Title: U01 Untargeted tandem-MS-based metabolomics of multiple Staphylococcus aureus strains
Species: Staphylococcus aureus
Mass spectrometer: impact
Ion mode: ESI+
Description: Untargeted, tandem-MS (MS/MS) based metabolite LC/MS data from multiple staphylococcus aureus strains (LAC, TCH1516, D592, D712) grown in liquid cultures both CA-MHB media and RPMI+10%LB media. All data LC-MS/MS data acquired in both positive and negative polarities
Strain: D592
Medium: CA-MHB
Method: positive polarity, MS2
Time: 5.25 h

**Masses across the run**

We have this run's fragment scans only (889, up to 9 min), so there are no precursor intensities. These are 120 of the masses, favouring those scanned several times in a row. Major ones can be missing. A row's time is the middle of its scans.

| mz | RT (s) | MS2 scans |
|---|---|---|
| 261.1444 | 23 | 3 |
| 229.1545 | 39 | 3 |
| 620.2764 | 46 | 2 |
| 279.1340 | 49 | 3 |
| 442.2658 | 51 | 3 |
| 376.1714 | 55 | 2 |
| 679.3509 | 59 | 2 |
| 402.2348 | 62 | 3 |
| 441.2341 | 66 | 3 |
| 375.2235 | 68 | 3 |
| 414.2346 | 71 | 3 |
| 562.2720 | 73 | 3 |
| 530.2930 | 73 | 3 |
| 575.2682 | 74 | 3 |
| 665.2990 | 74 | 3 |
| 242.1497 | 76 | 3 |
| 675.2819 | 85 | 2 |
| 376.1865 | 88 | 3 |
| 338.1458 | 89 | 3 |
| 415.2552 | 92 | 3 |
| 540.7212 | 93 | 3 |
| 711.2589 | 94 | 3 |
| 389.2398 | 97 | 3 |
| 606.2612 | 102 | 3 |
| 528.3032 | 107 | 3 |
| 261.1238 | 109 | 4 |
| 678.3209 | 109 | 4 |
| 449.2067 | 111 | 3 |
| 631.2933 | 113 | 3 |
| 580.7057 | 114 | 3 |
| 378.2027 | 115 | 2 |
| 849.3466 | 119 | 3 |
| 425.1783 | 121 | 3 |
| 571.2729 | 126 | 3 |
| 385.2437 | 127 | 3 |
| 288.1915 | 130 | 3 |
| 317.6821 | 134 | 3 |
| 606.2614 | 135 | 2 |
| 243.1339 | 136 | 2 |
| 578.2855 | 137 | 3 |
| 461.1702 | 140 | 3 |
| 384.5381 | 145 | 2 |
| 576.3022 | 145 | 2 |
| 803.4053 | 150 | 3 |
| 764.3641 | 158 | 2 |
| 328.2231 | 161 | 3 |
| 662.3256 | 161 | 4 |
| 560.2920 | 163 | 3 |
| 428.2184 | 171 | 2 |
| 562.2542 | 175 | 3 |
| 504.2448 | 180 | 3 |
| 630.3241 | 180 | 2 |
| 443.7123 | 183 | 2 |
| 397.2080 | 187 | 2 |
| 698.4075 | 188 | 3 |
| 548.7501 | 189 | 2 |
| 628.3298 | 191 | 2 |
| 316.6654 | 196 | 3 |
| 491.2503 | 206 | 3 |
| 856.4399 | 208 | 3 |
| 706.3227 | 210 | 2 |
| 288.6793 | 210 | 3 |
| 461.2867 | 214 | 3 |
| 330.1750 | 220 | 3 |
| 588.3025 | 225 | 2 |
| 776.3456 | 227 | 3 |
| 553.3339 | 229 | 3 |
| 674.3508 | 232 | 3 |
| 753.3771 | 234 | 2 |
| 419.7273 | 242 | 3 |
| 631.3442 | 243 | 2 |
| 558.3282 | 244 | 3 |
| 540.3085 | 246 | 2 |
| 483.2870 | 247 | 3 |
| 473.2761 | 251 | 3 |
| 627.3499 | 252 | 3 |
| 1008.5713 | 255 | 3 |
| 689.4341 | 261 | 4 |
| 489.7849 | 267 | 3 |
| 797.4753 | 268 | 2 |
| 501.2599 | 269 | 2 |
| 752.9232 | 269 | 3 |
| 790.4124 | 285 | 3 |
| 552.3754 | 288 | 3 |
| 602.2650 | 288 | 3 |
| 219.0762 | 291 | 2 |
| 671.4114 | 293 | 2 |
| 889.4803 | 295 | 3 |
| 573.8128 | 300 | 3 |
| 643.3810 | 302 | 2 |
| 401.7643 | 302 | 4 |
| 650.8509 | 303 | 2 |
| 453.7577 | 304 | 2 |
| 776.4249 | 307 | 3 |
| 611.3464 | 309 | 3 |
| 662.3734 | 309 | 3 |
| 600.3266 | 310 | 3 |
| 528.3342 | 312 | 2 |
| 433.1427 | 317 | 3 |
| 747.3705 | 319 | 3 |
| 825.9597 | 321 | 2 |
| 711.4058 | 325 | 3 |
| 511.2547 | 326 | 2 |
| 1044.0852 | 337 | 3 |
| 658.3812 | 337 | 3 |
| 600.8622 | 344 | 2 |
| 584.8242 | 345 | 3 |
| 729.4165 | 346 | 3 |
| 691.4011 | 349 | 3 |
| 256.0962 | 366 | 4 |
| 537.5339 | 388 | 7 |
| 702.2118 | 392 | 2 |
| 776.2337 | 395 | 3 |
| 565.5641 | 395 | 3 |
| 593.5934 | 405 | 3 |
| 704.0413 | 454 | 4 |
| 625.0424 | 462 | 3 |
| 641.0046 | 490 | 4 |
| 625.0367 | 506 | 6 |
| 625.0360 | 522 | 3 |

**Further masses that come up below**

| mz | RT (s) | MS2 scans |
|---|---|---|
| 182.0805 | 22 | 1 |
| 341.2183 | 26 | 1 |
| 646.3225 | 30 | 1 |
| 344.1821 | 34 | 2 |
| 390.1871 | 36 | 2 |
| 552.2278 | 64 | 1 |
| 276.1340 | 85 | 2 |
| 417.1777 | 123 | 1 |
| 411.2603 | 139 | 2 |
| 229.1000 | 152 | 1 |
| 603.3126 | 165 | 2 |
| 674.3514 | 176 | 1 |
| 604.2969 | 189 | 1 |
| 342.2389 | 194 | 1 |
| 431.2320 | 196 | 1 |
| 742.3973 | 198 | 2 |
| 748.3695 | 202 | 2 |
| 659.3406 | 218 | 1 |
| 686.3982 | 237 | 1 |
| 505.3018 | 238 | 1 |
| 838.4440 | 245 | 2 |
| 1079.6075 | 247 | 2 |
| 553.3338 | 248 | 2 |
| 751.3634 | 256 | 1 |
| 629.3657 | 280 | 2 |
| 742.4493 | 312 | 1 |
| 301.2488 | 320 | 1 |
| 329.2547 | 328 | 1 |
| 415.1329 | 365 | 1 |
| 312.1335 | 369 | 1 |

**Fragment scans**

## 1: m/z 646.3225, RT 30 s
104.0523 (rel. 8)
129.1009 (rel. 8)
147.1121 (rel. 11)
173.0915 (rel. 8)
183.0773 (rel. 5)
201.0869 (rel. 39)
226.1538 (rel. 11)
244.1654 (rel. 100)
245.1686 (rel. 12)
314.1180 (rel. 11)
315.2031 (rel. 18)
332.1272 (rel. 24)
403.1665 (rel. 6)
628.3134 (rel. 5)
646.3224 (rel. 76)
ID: [M+H]+ of C27H47N7O9S; probably CSCCC(NC(=O)C(C)NC(=O)C(N)CCC(=O)O)C(=O)NC(C)C(=O)N1CCCC1C(=O)NC(CCCCN)C(=O)O or a near isomer. (p = 0.71). Class: Polypeptides.
Fragment ions:
- 646.3224 C27H48N7O9S+ precursor
- 628.3134 C27H46N7O8S+ (H2O lost)
- 403.1665 C17H27N2O9+
- 244.1654 C11H22N3O3+
- 226.1538 C11H20N3O2+
- 173.0915 C7H13N2O3+
- 147.1121 C6H15N2O2+
- 129.1009 C6H13N2O+
- 104.0523 C4H10NS+

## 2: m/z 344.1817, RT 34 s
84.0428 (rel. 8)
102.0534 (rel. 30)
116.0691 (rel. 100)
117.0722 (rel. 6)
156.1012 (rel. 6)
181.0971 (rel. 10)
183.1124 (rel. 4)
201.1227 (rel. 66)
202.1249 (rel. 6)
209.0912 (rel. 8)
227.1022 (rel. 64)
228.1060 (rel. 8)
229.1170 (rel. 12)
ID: [M+H]+ of C15H25N3O6; a weak lead is Glu-Val-Pro, CC(C)C(NC(=O)C(N)CCC(=O)O)C(=O)N1CCCC1C(=O)O or something close to it. (p = 0.56).
Fragment ions:
- 229.1170 C10H17N2O4+ (C5H9NO2 lost)
- 227.1022 C10H15N2O4+ (C5H11NO2 lost)
- 209.0912 C10H13N2O3+ (C5H13NO3 lost)
- 201.1227 C9H17N2O3+ (C6H9NO3 lost)
- 183.1124 C9H15N2O2+ (C6H11NO4 lost)
- 181.0971 C9H13N2O2+ (C6H13NO4 lost)
- 156.1012 C8H14NO2+ (C7H12N2O4 lost)
- 116.0691 C5H10NO2+
- 102.0534 C4H8NO2+
- 84.0428 C4H6NO+

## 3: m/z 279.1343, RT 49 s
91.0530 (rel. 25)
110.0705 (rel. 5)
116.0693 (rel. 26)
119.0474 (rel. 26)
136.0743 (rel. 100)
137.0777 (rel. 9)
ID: [M+H]+ of C14H18N2O4. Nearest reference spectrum tyrosyl-proline, NC(Cc1ccc(O)cc1)C(=O)N1CCCC1C(=O)O; the fit is partial, so an isomer is as likely.
Fragment ions:
- 136.0743 C8H10NO+ (C6H9NO3 lost)
- 119.0474 C8H7O+ (C6H12N2O3 lost)
- 116.0693 C5H10NO2+ (C9H9NO2 lost)
- 91.0530 C7H7+ (C7H12N2O4 lost)

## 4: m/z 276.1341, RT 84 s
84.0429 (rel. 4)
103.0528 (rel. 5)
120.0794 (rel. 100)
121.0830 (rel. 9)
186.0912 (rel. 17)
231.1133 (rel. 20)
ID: [M+H]+ of C14H17N3O3; a weak lead is Cyclo(S-Phe-S-Gln), NC(=O)CCC1NC(=O)C(Cc2ccccc2)NC1=O or something close to it. (p = 0.66).
Fragment ions:
- 231.1133 C13H15N2O2+ (CH3NO lost)
- 186.0912 C12H12NO+ (C2H6N2O2 lost)
- 120.0794 C8H10N+ (C6H8N2O3 lost)
- 103.0528 C8H7+ (C6H11N3O3 lost)
- 84.0429 C4H6NO+ (C10H12N2O2 lost)

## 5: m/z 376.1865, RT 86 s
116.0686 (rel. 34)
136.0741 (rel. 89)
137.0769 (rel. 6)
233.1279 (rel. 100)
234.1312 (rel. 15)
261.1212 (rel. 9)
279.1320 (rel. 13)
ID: [M+H]+ of C19H25N3O5; a weak lead is Pro-Tyr-Pro, O=C(NC(Cc1ccc(O)cc1)C(=O)N1CCCC1C(=O)O)C1CCCN1 or something close to it. (p = 0.64). Class: Polypeptides.
Fragment ions:
- 279.1320 C14H19N2O4+ (C5H7NO lost)
- 261.1212 C14H17N2O3+ (C5H9NO2 lost)
- 233.1279 C13H17N2O2+ (C6H9NO3 lost)
- 136.0741 C8H10NO+
- 116.0686 C5H10NO2+

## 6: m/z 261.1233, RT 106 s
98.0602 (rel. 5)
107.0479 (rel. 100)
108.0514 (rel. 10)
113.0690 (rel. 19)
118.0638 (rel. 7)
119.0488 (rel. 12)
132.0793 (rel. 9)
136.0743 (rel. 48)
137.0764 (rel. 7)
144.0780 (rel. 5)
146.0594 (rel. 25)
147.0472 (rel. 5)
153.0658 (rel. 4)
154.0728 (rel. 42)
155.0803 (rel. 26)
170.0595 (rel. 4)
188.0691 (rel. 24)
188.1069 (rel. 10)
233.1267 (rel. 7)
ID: [M+H]+ of C14H16N2O3. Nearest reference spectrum cyclo(tyrosyl-prolyl), O=C1NC(Cc2ccc(O)cc2)C(=O)N2CCCC12; the fit is partial, so an isomer is as likely.
Fragment ions:
- 233.1267 C13H17N2O2+ (CO lost)
- 188.1069 C12H14NO+ (C2H3NO2 lost)
- 155.0803 C7H11N2O2+ (C7H6O lost)
- 153.0658 C7H9N2O2+ (C7H8O lost)
- 136.0743 C8H10NO+ (C6H7NO2 lost)
- 119.0488 C8H7O+ (C6H10N2O2 lost)
- 118.0638 C8H8N+ (C6H9NO3 lost)
- 113.0690 C5H9N2O+ (C9H8O2 lost)
- 107.0479 C7H7O+ (C7H10N2O2 lost)
- 98.0602 C5H8NO+ (C9H9NO2 lost)

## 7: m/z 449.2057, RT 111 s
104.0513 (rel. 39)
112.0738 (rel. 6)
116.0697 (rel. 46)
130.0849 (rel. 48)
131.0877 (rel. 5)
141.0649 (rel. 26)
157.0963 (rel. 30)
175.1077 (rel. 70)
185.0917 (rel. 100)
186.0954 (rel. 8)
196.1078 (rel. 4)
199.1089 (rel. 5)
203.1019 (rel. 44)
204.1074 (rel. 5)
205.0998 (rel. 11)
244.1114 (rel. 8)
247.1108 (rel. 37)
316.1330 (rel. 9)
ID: [M+H]+ of C18H32N4O7S; a weak lead is CSCCC(NC(=O)C(NC(=O)C(N)C(C)O)C(C)O)C(=O)N1CCCC1C(=O)O or something close to it. (p = 0.60).
Fragment ions:
- 247.1108 C10H19N2O3S+
- 203.1019 C8H15N2O4+
- 196.1078 C9H14N3O2+
- 185.0917 C8H13N2O3+
- 175.1077 C7H15N2O3+
- 157.0963 C7H13N2O2+
- 141.0649 C6H9N2O2+
- 130.0849 C6H12NO2+
- 116.0697 C5H10NO2+
- 104.0513 C4H10NS+

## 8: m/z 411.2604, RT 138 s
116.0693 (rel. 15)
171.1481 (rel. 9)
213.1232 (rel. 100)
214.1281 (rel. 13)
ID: [M+H]+ of C20H34N4O5; probably CC(C)C(N)C(=O)NC(C(=O)N1CCCC1C(=O)N1CCCC1C(=O)O)C(C)C or a near isomer. (p = 0.78).
Fragment ions:
- 213.1232 C10H17N2O3+ (C10H18N2O2 lost)
- 171.1481 C9H19N2O+
- 116.0693 C5H10NO2+

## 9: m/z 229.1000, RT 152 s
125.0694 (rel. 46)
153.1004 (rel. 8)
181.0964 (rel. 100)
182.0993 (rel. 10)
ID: [M+H]+ of C10H16N2O2S; a weak lead is cyclo(methionylpropyl), CSCCC1NC(=O)C2CCCN2C1=O or something close to it. (p = 0.60).
Fragment ions:
- 181.0964 C9H13N2O2+ (CH4S lost)
- 153.1004 C8H13N2O+ (C2H4OS lost)
- 125.0694 C6H9N2O+ (C4H8OS lost)

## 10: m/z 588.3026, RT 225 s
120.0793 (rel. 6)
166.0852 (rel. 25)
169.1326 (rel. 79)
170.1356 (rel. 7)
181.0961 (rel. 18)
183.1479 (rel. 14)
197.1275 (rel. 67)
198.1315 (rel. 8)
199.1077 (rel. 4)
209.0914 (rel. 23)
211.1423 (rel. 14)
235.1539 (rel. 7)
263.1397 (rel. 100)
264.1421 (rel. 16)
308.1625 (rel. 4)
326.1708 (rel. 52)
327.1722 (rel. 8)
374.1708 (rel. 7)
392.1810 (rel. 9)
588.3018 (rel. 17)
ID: [M+H]+ of C29H41N5O8; probably CC(C)C(NC(=O)C1CCCN1)C(=O)NC(CCC(=O)O)C(=O)N1CCCC1C(=O)NC(Cc1ccccc1)C(=O)O or a near isomer. (p = 0.79).
Fragment ions:
- 588.3018 C29H42N5O8+ precursor
- 374.1708 C19H24N3O5+
- 308.1625 C20H22NO2+
- 211.1423 C11H19N2O2+
- 209.0914 C10H13N2O3+
- 199.1077 C9H15N2O3+
- 197.1275 C10H17N2O2+
- 183.1479 C10H19N2O+
- 181.0961 C9H13N2O2+
- 169.1326 C9H17N2O+
- 166.0852 C9H12NO2+
- 120.0793 C8H10N+

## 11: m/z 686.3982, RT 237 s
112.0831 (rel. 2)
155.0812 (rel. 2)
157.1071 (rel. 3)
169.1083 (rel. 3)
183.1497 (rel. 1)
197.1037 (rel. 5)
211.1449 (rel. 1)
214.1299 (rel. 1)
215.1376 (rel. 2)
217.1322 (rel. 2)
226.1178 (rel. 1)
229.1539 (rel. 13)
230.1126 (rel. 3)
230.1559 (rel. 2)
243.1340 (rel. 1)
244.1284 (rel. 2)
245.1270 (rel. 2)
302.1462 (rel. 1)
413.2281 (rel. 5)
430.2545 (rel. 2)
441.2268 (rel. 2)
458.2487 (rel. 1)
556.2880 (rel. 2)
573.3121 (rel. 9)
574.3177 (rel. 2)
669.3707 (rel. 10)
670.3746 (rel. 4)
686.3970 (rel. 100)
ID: [M+H]+ of C33H51N9O7; a weak lead is CCC(C)C(NC(=O)C1CCCN1C(=O)C(Cc1ccccc1)NC(=O)C1CCCN1C(=O)CNC(=O)C(N)CCCNC(=N)N)C(=O)O or something close to it. (p = 0.64).
Fragment ions:
- 686.3970 C33H52N9O7+ precursor
- 669.3707 C33H49N8O7+ (NH3 lost)
- 441.2268 C26H33O6+
- 245.1270 C14H17N2O2+
- 229.1539 C11H21N2O3+
- 226.1178 C10H16N3O3+
- 217.1322 C13H17N2O+
- 215.1376 C10H19N2O3+
- 214.1299 C8H16N5O2+
- 211.1449 C11H19N2O2+
- 183.1497 C10H19N2O+
- 169.1083 C7H13N4O+
- 157.1071 C6H13N4O+
- 155.0812 C7H11N2O2+

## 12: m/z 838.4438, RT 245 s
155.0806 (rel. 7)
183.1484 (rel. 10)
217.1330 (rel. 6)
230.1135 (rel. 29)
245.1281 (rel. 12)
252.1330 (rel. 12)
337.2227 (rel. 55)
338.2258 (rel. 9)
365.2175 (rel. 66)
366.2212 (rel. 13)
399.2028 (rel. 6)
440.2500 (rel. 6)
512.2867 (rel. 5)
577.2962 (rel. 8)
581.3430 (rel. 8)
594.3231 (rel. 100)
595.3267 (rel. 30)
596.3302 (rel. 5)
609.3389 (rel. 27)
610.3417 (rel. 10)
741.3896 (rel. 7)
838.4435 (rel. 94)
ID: [M+H]+ of C41H59N9O10; a weak lead is CCC(C)C(NC(=O)C1CCCN1C(=O)CNC(=O)C1CCCN1C(=O)C(Cc1ccccc1)NC(=O)C1CCCN1)C(=O)N1CCCC1C(=O)NC(CC(N)=O)C(=O)O or something close to it. (p = 0.52).
Fragment ions:
- 838.4435 C41H60N9O10+ precursor
- 741.3896 C36H53N8O9+ (C5H7NO lost)
- 252.1330 C12H18N3O3+
- 245.1281 C14H17N2O2+
- 217.1330 C13H17N2O+
- 183.1484 C10H19N2O+
- 155.0806 C7H11N2O2+

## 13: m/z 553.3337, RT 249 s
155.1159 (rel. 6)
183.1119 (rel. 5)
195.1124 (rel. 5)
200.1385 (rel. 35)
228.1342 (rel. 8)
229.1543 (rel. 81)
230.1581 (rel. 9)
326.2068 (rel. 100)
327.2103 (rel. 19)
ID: [M+H]+ of C26H44N6O7; a weak lead is CCC(C)C(NC(=O)C(N)CC(N)=O)C(=O)N1CCCC1C(=O)N1CCCC1C(=O)NC(CC(C)C)C(=O)O or something close to it. (p = 0.53).
Fragment ions:
- 326.2068 C16H28N3O4+
- 229.1543 C11H21N2O3+
- 228.1342 C10H18N3O3+
- 200.1385 C9H18N3O2+
- 195.1124 C10H15N2O2+
- 183.1119 C9H15N2O2+

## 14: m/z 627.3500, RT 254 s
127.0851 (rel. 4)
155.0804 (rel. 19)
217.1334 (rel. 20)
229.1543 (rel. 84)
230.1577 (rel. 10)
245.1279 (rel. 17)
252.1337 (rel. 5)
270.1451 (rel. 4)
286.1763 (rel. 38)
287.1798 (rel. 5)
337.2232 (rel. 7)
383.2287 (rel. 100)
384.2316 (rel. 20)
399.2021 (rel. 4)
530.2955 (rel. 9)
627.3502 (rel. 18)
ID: [M+H]+ of C32H46N6O7; probably Isoleucine, L-prolyl-phenylalanyl-prolylglycyl-prolyl-, CCC(C)C(NC(=O)C1CCCN1C(=O)CNC(=O)C1CCCN1C(=O)C(Cc1ccccc1)NC(=O)C1CCCN1)C(=O)O or a near isomer. (p = 0.71).
Fragment ions:
- 627.3502 C32H47N6O7+ precursor
- 530.2955 C27H40N5O6+ (C5H7NO lost)
- 399.2021 C21H27N4O4+
- 252.1337 C12H18N3O3+
- 245.1279 C14H17N2O2+
- 229.1543 C11H21N2O3+
- 217.1334 C13H17N2O+
- 155.0804 C7H11N2O2+
- 127.0851 C6H11N2O+

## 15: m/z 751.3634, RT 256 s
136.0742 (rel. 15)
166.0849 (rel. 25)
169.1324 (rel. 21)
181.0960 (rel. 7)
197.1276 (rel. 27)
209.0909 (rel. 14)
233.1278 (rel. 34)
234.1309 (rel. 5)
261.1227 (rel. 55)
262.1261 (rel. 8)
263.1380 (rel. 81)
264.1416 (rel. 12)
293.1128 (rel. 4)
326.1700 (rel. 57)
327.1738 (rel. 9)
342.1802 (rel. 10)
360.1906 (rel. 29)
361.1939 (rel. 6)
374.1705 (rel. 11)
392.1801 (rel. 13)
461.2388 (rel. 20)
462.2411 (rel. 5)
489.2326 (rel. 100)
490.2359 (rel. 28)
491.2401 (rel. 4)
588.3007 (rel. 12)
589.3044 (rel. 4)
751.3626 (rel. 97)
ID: [M+H]+ of C38H50N6O10; probably CC(C)C(NC(=O)C1CCCN1C(=O)C(N)Cc1ccc(O)cc1)C(=O)NC(CCC(=O)O)C(=O)N1CCCC1C(=O)NC(Cc1ccccc1)C(=O)O or a near isomer. (p = 0.78).
Fragment ions:
- 751.3626 C38H51N6O10+ precursor
- 392.1801 C19H26N3O6+
- 360.1906 C19H26N3O4+
- 342.1802 C19H24N3O3+
- 326.1700 C15H24N3O5+
- 263.1380 C14H19N2O3+
- 261.1227 C14H17N2O3+
- 233.1278 C13H17N2O2+
- 209.0909 C10H13N2O3+
- 197.1276 C10H17N2O2+
- 181.0960 C9H13N2O2+
- 169.1324 C9H17N2O+
- 166.0849 C9H12NO2+
- 136.0742 C8H10NO+

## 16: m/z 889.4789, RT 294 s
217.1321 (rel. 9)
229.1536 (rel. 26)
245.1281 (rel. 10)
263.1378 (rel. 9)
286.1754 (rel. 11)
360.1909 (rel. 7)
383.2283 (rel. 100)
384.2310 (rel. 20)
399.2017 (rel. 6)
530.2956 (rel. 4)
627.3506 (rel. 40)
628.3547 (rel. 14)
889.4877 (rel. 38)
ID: [M+H]+ of C46H64N8O10; a weak lead is CCC(C)C(NC(=O)C1CCCN1C(=O)CNC(=O)C1CCCN1C(=O)C(Cc1ccccc1)NC(=O)C1CCCN1C(=O)C(Cc1ccc(O)cc1)NC(=O)C(N)C(C)C)C(=O)O or something close to it. (p = 0.51). Class: Carboxylic acids and derivatives.
Fragment ions:
- 889.4877 C46H65N8O10+ precursor
- 263.1378 C14H19N2O3+
- 245.1281 C14H17N2O2+
- 229.1536 C11H21N2O3+
- 217.1321 C13H17N2O+
Possible structures for C46H64N8O10 [M+H]+ (probability):
- CCC(C)C(NC(=O)C1CCCN1C(=O)CNC(=O)C1CCCN1C(=O)C(Cc1ccccc1)NC(=O)C1CCCN1C(=O)C(Cc1ccc(O)cc1)NC(=O)C(N)C(C)C)C(=O)O: 0.38
- none of these: 0.62

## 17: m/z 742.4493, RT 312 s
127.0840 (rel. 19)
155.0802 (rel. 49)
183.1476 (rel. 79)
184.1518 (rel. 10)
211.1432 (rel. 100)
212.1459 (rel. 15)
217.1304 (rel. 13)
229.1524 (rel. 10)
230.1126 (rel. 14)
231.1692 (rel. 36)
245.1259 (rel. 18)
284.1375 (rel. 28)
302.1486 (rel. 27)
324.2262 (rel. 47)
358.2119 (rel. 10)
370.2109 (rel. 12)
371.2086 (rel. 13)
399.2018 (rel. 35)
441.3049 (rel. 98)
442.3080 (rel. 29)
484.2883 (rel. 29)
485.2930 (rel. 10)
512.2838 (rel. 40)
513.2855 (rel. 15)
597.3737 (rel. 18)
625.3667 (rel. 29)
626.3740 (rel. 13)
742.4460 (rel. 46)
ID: [M+H]+ of C38H59N7O8; a weak lead is CCC(C)C(NC(=O)C(NC(=O)C1CCCN1C(=O)C(Cc1ccccc1)NC(=O)C1CCCN1C(=O)CN)C(C)CC)C(=O)NC(C(=O)O)C(C)C or something close to it. (p = 0.52). Class: Polypeptides.
Fragment ions:
- 742.4460 C38H60N7O8+ precursor
- 441.3049 C22H41N4O5+
- 370.2109 C21H28N3O3+
- 324.2262 C17H30N3O3+
- 302.1486 C16H20N3O3+
- 284.1375 C16H18N3O2+
- 231.1692 C11H23N2O3+
- 229.1524 C11H21N2O3+
- 211.1432 C11H19N2O2+
- 183.1476 C10H19N2O+
- 155.0802 C7H11N2O2+
Possible structures for C38H59N7O8 [M+H]+ (probability):
- CCC(C)C(NC(=O)C(NC(=O)C1CCCN1C(=O)C(Cc1ccccc1)NC(=O)C1CCCN1C(=O)CN)C(C)CC)C(=O)NC(C(=O)O)C(C)C: 0.42
- CCC(C)C(NC(=O)C1CCCN1C(=O)C(Cc1ccccc1)NC(=O)C1CCCN1C(=O)CN)C(=O)NC(CC(C)C)C(=O)NC(C(=O)O)C(C)C: 0.12
- none of these: 0.46

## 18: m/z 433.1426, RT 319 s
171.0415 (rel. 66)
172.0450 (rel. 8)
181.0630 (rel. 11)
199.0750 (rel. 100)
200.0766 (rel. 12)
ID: [M+H]+ of C21H24N2O6S, probably CCOc1ccc2ccccc2c1C(=O)NC(C(=O)O)C1NC(C(=O)O)C(C)(C)S1. (p = 0.70).
Fragment ions:
- 171.0415 C3H11N2O4S+
Possible structures for C21H24N2O6S [M+H]+ (probability):
- CCOc1ccc2ccccc2c1C(=O)NC(C(=O)O)C1NC(C(=O)O)C(C)(C)S1: 0.70
- none of these: 0.30

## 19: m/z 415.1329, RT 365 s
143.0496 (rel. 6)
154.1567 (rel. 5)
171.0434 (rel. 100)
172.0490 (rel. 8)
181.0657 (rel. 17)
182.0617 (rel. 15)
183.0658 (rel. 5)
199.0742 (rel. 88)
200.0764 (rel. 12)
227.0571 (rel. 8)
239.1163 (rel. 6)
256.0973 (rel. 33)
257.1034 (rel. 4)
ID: [M+H]+, C21H22N2O5S, CCOc1ccc2ccccc2c1C(=O)NC1C(=O)N2C1SC(C)(C)C2C(=O)O, nafcillin [level 2].
Fragment ions:
- 239.1163 C15H15N2O+ (C6H8O4S lost)
- 182.0617 C9H12NOS+
- 181.0657 C10H13OS+
- 143.0496 C10H7O+

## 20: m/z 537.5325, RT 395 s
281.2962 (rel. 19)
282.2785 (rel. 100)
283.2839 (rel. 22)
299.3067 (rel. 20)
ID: [M+H]+ of C34H68N2O2; a weak lead is N-[2-(hexadecanoylamino)ethyl]hexadecanamide, CCCCCCCCCCCCCCCC(=O)NCCNC(=O)CCCCCCCCCCCCCCC or something close to it. (p = 0.68).
Fragment ions:
- 299.3067 C18H39N2O+
- 282.2785 C18H36NO+
- 281.2962 C18H37N2+

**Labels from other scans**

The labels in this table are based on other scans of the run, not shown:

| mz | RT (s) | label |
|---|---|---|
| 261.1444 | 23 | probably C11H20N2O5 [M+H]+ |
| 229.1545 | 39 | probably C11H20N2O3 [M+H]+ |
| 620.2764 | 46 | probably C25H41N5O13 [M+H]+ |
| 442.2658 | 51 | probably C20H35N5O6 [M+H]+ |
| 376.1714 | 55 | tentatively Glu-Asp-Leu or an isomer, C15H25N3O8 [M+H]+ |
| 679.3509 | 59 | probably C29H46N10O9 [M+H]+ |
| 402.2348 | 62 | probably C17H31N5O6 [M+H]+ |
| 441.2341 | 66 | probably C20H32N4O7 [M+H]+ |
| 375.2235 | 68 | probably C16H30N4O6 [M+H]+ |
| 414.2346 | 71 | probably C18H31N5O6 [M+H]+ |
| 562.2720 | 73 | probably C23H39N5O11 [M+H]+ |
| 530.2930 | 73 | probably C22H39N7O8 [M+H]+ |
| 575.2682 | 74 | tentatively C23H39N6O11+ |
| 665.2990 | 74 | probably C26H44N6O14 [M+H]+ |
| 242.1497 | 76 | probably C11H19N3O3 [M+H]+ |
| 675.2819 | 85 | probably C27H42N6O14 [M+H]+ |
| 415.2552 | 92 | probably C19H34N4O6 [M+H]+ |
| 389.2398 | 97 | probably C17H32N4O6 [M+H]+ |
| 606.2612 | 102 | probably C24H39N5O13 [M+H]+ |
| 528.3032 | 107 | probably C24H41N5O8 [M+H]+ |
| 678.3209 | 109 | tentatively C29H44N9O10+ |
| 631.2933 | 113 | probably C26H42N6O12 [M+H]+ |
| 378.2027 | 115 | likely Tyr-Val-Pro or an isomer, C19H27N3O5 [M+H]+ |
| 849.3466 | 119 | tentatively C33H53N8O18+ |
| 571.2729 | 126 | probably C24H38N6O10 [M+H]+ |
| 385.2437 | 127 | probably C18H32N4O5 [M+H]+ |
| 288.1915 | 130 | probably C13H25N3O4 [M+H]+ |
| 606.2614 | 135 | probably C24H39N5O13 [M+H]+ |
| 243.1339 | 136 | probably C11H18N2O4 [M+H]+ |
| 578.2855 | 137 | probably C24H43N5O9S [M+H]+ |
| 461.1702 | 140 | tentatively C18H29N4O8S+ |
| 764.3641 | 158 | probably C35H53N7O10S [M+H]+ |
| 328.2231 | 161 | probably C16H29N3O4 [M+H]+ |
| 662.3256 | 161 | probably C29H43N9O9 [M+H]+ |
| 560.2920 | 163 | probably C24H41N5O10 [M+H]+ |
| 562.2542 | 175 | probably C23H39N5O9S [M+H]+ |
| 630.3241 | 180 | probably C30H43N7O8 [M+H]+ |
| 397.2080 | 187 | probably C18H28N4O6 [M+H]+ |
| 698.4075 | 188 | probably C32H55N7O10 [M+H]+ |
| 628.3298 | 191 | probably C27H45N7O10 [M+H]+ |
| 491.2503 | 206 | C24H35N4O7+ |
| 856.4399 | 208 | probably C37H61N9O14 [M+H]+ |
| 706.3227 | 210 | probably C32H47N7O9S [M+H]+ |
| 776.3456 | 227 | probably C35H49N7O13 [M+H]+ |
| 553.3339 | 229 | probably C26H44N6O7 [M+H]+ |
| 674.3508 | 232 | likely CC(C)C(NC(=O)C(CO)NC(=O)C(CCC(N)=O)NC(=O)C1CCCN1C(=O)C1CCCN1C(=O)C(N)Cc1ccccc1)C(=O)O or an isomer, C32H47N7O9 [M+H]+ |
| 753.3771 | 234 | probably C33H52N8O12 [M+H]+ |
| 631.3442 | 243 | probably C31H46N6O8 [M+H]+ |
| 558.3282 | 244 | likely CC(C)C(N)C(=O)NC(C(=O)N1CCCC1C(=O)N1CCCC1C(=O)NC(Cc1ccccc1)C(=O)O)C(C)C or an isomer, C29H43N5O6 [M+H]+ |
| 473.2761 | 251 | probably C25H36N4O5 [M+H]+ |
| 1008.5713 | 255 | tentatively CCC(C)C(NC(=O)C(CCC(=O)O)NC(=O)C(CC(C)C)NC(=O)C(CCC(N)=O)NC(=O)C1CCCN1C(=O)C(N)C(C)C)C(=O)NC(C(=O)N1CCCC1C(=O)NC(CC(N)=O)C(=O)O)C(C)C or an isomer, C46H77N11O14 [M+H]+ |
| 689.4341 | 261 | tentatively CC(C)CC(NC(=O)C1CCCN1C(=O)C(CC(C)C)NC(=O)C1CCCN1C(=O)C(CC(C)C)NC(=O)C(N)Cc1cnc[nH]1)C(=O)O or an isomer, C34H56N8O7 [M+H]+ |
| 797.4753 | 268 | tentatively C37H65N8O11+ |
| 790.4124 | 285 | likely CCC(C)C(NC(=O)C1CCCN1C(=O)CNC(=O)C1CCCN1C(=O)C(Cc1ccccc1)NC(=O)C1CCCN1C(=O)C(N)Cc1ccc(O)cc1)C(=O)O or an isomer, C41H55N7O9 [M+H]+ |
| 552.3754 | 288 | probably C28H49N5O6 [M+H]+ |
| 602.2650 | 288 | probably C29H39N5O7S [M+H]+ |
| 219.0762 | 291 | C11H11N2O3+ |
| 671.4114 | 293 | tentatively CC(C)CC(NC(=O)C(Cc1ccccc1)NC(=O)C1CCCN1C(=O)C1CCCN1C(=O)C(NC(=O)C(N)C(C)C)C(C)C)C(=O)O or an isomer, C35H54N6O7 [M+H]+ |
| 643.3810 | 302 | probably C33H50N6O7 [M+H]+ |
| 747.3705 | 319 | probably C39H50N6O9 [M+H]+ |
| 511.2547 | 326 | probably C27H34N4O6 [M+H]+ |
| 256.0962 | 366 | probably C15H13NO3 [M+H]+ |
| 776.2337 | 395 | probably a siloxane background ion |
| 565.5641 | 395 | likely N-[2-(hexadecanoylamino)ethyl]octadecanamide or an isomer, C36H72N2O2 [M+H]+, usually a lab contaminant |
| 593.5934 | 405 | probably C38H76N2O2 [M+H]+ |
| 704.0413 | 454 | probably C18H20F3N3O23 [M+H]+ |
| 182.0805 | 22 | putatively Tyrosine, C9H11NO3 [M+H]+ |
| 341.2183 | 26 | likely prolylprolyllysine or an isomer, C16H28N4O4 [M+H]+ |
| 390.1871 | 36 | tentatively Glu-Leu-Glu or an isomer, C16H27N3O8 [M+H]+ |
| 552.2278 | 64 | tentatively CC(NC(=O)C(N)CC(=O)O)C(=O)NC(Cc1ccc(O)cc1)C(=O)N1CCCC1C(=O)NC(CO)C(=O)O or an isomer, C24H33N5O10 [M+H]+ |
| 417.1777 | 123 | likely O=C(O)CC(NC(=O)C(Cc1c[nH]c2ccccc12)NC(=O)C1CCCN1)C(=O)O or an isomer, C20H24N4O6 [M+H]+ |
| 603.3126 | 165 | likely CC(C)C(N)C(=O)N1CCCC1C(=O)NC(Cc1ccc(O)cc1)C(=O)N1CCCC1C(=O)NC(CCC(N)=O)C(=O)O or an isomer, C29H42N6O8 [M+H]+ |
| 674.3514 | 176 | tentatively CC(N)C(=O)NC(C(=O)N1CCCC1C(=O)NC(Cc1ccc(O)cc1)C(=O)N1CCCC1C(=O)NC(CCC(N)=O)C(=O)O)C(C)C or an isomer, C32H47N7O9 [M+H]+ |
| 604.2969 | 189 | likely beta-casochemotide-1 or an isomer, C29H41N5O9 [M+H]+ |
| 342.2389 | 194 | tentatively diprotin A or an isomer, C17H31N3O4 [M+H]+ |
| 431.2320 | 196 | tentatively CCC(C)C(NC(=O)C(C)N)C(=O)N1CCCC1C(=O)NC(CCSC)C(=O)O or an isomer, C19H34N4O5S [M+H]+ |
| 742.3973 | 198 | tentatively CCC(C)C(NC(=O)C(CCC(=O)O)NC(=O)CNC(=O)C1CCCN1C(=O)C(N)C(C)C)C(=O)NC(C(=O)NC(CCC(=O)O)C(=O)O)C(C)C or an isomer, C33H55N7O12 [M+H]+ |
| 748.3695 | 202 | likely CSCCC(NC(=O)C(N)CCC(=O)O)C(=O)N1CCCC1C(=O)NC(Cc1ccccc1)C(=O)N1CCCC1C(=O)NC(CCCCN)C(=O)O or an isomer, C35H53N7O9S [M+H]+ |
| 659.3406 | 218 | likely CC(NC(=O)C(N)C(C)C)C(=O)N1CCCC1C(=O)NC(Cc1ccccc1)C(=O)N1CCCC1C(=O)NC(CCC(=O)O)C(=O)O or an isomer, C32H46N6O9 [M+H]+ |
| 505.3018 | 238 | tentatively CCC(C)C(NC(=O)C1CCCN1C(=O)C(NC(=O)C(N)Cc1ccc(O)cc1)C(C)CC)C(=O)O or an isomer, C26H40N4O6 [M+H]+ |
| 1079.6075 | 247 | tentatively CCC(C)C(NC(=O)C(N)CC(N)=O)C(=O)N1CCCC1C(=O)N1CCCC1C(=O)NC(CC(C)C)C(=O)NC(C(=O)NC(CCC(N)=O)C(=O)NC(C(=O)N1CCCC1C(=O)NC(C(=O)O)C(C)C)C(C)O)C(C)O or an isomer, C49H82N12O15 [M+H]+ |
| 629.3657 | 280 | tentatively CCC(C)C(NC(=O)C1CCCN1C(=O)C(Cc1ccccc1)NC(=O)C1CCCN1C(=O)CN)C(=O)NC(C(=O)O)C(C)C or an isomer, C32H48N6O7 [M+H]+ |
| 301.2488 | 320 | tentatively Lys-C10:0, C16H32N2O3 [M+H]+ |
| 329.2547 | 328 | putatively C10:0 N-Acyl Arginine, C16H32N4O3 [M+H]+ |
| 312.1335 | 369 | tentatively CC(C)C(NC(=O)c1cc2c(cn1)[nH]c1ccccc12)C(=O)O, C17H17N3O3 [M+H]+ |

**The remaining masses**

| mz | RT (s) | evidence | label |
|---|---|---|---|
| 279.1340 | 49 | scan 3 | tentatively tyrosyl-proline or an isomer, C14H18N2O4 [M+H]+ |
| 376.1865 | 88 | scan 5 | tentatively Pro-Tyr-Pro or an isomer, C19H25N3O5 [M+H]+ |
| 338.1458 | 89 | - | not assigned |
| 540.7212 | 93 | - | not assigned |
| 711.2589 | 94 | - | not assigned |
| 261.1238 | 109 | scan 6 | tentatively cyclo(tyrosyl-prolyl) or an isomer, C14H16N2O3 [M+H]+ |
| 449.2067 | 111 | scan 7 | tentatively CSCCC(NC(=O)C(NC(=O)C(N)C(C)O)C(C)O)C(=O)N1CCCC1C(=O)O or an isomer, C18H32N4O7S [M+H]+ |
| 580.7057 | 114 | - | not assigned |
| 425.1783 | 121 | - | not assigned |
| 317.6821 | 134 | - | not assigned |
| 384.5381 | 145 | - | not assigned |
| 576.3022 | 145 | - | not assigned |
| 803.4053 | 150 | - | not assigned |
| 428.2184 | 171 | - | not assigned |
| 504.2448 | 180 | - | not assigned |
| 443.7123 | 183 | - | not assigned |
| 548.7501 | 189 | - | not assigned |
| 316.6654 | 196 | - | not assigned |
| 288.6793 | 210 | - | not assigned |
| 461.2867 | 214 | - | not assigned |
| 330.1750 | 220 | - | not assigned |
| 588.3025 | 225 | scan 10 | likely CC(C)C(NC(=O)C1CCCN1)C(=O)NC(CCC(=O)O)C(=O)N1CCCC1C(=O)NC(Cc1ccccc1)C(=O)O or an isomer, C29H41N5O8 [M+H]+ |
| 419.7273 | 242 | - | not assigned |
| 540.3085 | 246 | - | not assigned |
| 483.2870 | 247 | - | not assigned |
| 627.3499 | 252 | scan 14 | likely Isoleucine, L-prolyl-phenylalanyl-prolylglycyl-prolyl- or an isomer, C32H46N6O7 [M+H]+ |
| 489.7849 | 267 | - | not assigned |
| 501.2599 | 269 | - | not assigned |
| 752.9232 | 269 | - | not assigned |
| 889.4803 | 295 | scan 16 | tentatively CCC(C)C(NC(=O)C1CCCN1C(=O)CNC(=O)C1CCCN1C(=O)C(Cc1ccccc1)NC(=O)C1CCCN1C(=O)C(Cc1ccc(O)cc1)NC(=O)C(N)C(C)C)C(=O)O or an isomer, C46H64N8O10 [M+H]+ |
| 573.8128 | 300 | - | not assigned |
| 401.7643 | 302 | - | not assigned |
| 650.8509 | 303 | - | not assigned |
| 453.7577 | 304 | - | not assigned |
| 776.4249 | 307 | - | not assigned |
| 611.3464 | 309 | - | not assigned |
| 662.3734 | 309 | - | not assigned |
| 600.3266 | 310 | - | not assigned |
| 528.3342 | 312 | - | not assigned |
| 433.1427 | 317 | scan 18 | likely CCOc1ccc2ccccc2c1C(=O)NC(C(=O)O)C1NC(C(=O)O)C(C)(C)S1, C21H24N2O6S [M+H]+ |
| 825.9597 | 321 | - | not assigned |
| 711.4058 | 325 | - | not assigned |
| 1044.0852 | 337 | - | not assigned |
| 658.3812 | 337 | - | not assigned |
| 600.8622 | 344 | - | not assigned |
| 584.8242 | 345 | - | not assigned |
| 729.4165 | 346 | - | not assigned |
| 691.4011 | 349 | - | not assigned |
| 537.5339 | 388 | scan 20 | tentatively N-[2-(hexadecanoylamino)ethyl]hexadecanamide or an isomer, C34H68N2O2 [M+H]+, usually a lab contaminant |
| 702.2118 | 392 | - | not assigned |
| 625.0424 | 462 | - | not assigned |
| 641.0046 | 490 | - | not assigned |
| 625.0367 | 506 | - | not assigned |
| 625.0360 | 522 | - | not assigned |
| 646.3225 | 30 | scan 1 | likely CSCCC(NC(=O)C(C)NC(=O)C(N)CCC(=O)O)C(=O)NC(C)C(=O)N1CCCC1C(=O)NC(CCCCN)C(=O)O or an isomer, C27H47N7O9S [M+H]+ |
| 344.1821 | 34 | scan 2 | tentatively Glu-Val-Pro or an isomer, C15H25N3O6 [M+H]+ |
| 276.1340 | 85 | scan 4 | tentatively Cyclo(S-Phe-S-Gln) or an isomer, C14H17N3O3 [M+H]+ |
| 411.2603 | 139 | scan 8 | likely CC(C)C(N)C(=O)NC(C(=O)N1CCCC1C(=O)N1CCCC1C(=O)O)C(C)C or an isomer, C20H34N4O5 [M+H]+ |
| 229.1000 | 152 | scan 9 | tentatively cyclo(methionylpropyl) or an isomer, C10H16N2O2S [M+H]+ |
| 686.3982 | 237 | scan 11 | tentatively CCC(C)C(NC(=O)C1CCCN1C(=O)C(Cc1ccccc1)NC(=O)C1CCCN1C(=O)CNC(=O)C(N)CCCNC(=N)N)C(=O)O or an isomer, C33H51N9O7 [M+H]+ |
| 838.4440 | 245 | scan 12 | tentatively CCC(C)C(NC(=O)C1CCCN1C(=O)CNC(=O)C1CCCN1C(=O)C(Cc1ccccc1)NC(=O)C1CCCN1)C(=O)N1CCCC1C(=O)NC(CC(N)=O)C(=O)O or an isomer, C41H59N9O10 [M+H]+ |
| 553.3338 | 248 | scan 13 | tentatively CCC(C)C(NC(=O)C(N)CC(N)=O)C(=O)N1CCCC1C(=O)N1CCCC1C(=O)NC(CC(C)C)C(=O)O or an isomer, C26H44N6O7 [M+H]+ |
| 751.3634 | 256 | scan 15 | likely CC(C)C(NC(=O)C1CCCN1C(=O)C(N)Cc1ccc(O)cc1)C(=O)NC(CCC(=O)O)C(=O)N1CCCC1C(=O)NC(Cc1ccccc1)C(=O)O or an isomer, C38H50N6O10 [M+H]+ |
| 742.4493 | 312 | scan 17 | tentatively CCC(C)C(NC(=O)C(NC(=O)C1CCCN1C(=O)C(Cc1ccccc1)NC(=O)C1CCCN1C(=O)CN)C(C)CC)C(=O)NC(C(=O)O)C(C)C or an isomer, C38H59N7O8 [M+H]+ |
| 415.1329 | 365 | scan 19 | putatively nafcillin, C21H22N2O5S [M+H]+ |

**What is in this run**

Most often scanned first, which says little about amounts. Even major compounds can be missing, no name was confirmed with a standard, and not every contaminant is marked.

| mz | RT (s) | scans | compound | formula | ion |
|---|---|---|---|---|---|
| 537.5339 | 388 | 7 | tentatively N-[2-(hexadecanoylamino)ethyl]hexadecanamide or an isomer, usually a lab contaminant | C34H68N2O2 | [M+H]+ |
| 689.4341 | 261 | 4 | tentatively CC(C)CC(NC(=O)C1CCCN1C(=O)C(CC(C)C)NC(=O)C1CCCN1C(=O)C(CC(C)C)NC(=O)C(N)Cc1cnc[nH]1)C(=O)O or an isomer | C34H56N8O7 | [M+H]+ |
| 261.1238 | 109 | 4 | tentatively cyclo(tyrosyl-prolyl) or an isomer | C14H16N2O3 | [M+H]+ |
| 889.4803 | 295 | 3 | tentatively CCC(C)C(NC(=O)C1CCCN1C(=O)CNC(=O)C1CCCN1C(=O)C(Cc1ccccc1)NC(=O)C1CCCN1C(=O)C(Cc1ccc(O)cc1)NC(=O)C(N)C(C)C)C(=O)O or an isomer | C46H64N8O10 | [M+H]+ |
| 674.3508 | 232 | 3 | likely CC(C)C(NC(=O)C(CO)NC(=O)C(CCC(N)=O)NC(=O)C1CCCN1C(=O)C1CCCN1C(=O)C(N)Cc1ccccc1)C(=O)O or an isomer | C32H47N7O9 | [M+H]+ |
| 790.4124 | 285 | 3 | likely CCC(C)C(NC(=O)C1CCCN1C(=O)CNC(=O)C1CCCN1C(=O)C(Cc1ccccc1)NC(=O)C1CCCN1C(=O)C(N)Cc1ccc(O)cc1)C(=O)O or an isomer | C41H55N7O9 | [M+H]+ |
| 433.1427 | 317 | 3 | likely CCOc1ccc2ccccc2c1C(=O)NC(C(=O)O)C1NC(C(=O)O)C(C)(C)S1 | C21H24N2O6S | [M+H]+ |
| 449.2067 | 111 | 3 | tentatively CSCCC(NC(=O)C(NC(=O)C(N)C(C)O)C(C)O)C(=O)N1CCCC1C(=O)O or an isomer | C18H32N4O7S | [M+H]+ |
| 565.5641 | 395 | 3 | likely N-[2-(hexadecanoylamino)ethyl]octadecanamide or an isomer, usually a lab contaminant | C36H72N2O2 | [M+H]+ |
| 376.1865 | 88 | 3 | tentatively Pro-Tyr-Pro or an isomer | C19H25N3O5 | [M+H]+ |
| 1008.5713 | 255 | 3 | tentatively CCC(C)C(NC(=O)C(CCC(=O)O)NC(=O)C(CC(C)C)NC(=O)C(CCC(N)=O)NC(=O)C1CCCN1C(=O)C(N)C(C)C)C(=O)NC(C(=O)N1CCCC1C(=O)NC(CC(N)=O)C(=O)O)C(C)C or an isomer | C46H77N11O14 | [M+H]+ |
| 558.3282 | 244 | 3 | likely CC(C)C(N)C(=O)NC(C(=O)N1CCCC1C(=O)N1CCCC1C(=O)NC(Cc1ccccc1)C(=O)O)C(C)C or an isomer | C29H43N5O6 | [M+H]+ |
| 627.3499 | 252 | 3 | likely Isoleucine, L-prolyl-phenylalanyl-prolylglycyl-prolyl- or an isomer | C32H46N6O7 | [M+H]+ |
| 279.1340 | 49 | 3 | tentatively tyrosyl-proline or an isomer | C14H18N2O4 | [M+H]+ |
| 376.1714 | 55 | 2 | tentatively Glu-Asp-Leu or an isomer | C15H25N3O8 | [M+H]+ |
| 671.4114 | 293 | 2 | tentatively CC(C)CC(NC(=O)C(Cc1ccccc1)NC(=O)C1CCCN1C(=O)C1CCCN1C(=O)C(NC(=O)C(N)C(C)C)C(C)C)C(=O)O or an isomer | C35H54N6O7 | [M+H]+ |
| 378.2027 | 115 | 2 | likely Tyr-Val-Pro or an isomer | C19H27N3O5 | [M+H]+ |
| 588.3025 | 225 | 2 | likely CC(C)C(NC(=O)C1CCCN1)C(=O)NC(CCC(=O)O)C(=O)N1CCCC1C(=O)NC(Cc1ccccc1)C(=O)O or an isomer | C29H41N5O8 | [M+H]+ |
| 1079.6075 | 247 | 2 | tentatively CCC(C)C(NC(=O)C(N)CC(N)=O)C(=O)N1CCCC1C(=O)N1CCCC1C(=O)NC(CC(C)C)C(=O)NC(C(=O)NC(CCC(N)=O)C(=O)NC(C(=O)N1CCCC1C(=O)NC(C(=O)O)C(C)C)C(C)O)C(C)O or an isomer | C49H82N12O15 | [M+H]+ |
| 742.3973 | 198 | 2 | tentatively CCC(C)C(NC(=O)C(CCC(=O)O)NC(=O)CNC(=O)C1CCCN1C(=O)C(N)C(C)C)C(=O)NC(C(=O)NC(CCC(=O)O)C(=O)O)C(C)C or an isomer | C33H55N7O12 | [M+H]+ |
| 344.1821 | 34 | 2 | tentatively Glu-Val-Pro or an isomer | C15H25N3O6 | [M+H]+ |
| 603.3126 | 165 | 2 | likely CC(C)C(N)C(=O)N1CCCC1C(=O)NC(Cc1ccc(O)cc1)C(=O)N1CCCC1C(=O)NC(CCC(N)=O)C(=O)O or an isomer | C29H42N6O8 | [M+H]+ |
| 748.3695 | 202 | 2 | likely CSCCC(NC(=O)C(N)CCC(=O)O)C(=O)N1CCCC1C(=O)NC(Cc1ccccc1)C(=O)N1CCCC1C(=O)NC(CCCCN)C(=O)O or an isomer | C35H53N7O9S | [M+H]+ |
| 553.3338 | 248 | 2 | tentatively CCC(C)C(NC(=O)C(N)CC(N)=O)C(=O)N1CCCC1C(=O)N1CCCC1C(=O)NC(CC(C)C)C(=O)O or an isomer | C26H44N6O7 | [M+H]+ |
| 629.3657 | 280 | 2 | tentatively CCC(C)C(NC(=O)C1CCCN1C(=O)C(Cc1ccccc1)NC(=O)C1CCCN1C(=O)CN)C(=O)NC(C(=O)O)C(C)C or an isomer | C32H48N6O7 | [M+H]+ |
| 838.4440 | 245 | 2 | tentatively CCC(C)C(NC(=O)C1CCCN1C(=O)CNC(=O)C1CCCN1C(=O)C(Cc1ccccc1)NC(=O)C1CCCN1)C(=O)N1CCCC1C(=O)NC(CC(N)=O)C(=O)O or an isomer | C41H59N9O10 | [M+H]+ |
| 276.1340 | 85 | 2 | tentatively Cyclo(S-Phe-S-Gln) or an isomer | C14H17N3O3 | [M+H]+ |
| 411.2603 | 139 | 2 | likely CC(C)C(N)C(=O)NC(C(=O)N1CCCC1C(=O)N1CCCC1C(=O)O)C(C)C or an isomer | C20H34N4O5 | [M+H]+ |
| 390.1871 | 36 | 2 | tentatively Glu-Leu-Glu or an isomer | C16H27N3O8 | [M+H]+ |
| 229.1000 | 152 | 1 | tentatively cyclo(methionylpropyl) or an isomer | C10H16N2O2S | [M+H]+ |
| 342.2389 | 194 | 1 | tentatively diprotin A or an isomer | C17H31N3O4 | [M+H]+ |
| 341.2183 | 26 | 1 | likely prolylprolyllysine or an isomer | C16H28N4O4 | [M+H]+ |
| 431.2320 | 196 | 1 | tentatively CCC(C)C(NC(=O)C(C)N)C(=O)N1CCCC1C(=O)NC(CCSC)C(=O)O or an isomer | C19H34N4O5S | [M+H]+ |
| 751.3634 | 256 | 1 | likely CC(C)C(NC(=O)C1CCCN1C(=O)C(N)Cc1ccc(O)cc1)C(=O)NC(CCC(=O)O)C(=O)N1CCCC1C(=O)NC(Cc1ccccc1)C(=O)O or an isomer | C38H50N6O10 | [M+H]+ |
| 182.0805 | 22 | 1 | putatively Tyrosine | C9H11NO3 | [M+H]+ |
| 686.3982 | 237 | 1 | tentatively CCC(C)C(NC(=O)C1CCCN1C(=O)C(Cc1ccccc1)NC(=O)C1CCCN1C(=O)CNC(=O)C(N)CCCNC(=N)N)C(=O)O or an isomer | C33H51N9O7 | [M+H]+ |
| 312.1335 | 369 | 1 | tentatively CC(C)C(NC(=O)c1cc2c(cn1)[nH]c1ccccc12)C(=O)O | C17H17N3O3 | [M+H]+ |
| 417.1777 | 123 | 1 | likely O=C(O)CC(NC(=O)C(Cc1c[nH]c2ccccc12)NC(=O)C1CCCN1)C(=O)O or an isomer | C20H24N4O6 | [M+H]+ |
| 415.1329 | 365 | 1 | putatively nafcillin | C21H22N2O5S | [M+H]+ |
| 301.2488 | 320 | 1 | tentatively Lys-C10:0 | C16H32N2O3 | [M+H]+ |
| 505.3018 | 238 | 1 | tentatively CCC(C)C(NC(=O)C1CCCN1C(=O)C(NC(=O)C(N)Cc1ccc(O)cc1)C(C)CC)C(=O)O or an isomer | C26H40N4O6 | [M+H]+ |
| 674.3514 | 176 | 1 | tentatively CC(N)C(=O)NC(C(=O)N1CCCC1C(=O)NC(Cc1ccc(O)cc1)C(=O)N1CCCC1C(=O)NC(CCC(N)=O)C(=O)O)C(C)C or an isomer | C32H47N7O9 | [M+H]+ |
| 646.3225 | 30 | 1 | likely CSCCC(NC(=O)C(C)NC(=O)C(N)CCC(=O)O)C(=O)NC(C)C(=O)N1CCCC1C(=O)NC(CCCCN)C(=O)O or an isomer | C27H47N7O9S | [M+H]+ |
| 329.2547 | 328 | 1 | putatively C10:0 N-Acyl Arginine | C16H32N4O3 | [M+H]+ |
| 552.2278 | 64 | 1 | tentatively CC(NC(=O)C(N)CC(=O)O)C(=O)NC(Cc1ccc(O)cc1)C(=O)N1CCCC1C(=O)NC(CO)C(=O)O or an isomer | C24H33N5O10 | [M+H]+ |
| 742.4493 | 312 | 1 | tentatively CCC(C)C(NC(=O)C(NC(=O)C1CCCN1C(=O)C(Cc1ccccc1)NC(=O)C1CCCN1C(=O)CN)C(C)CC)C(=O)NC(C(=O)O)C(C)C or an isomer | C38H59N7O8 | [M+H]+ |
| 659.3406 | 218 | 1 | likely CC(NC(=O)C(N)C(C)C)C(=O)N1CCCC1C(=O)NC(Cc1ccccc1)C(=O)N1CCCC1C(=O)NC(CCC(=O)O)C(=O)O or an isomer | C32H46N6O9 | [M+H]+ |
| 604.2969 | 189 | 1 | likely beta-casochemotide-1 or an isomer | C29H41N5O9 | [M+H]+ |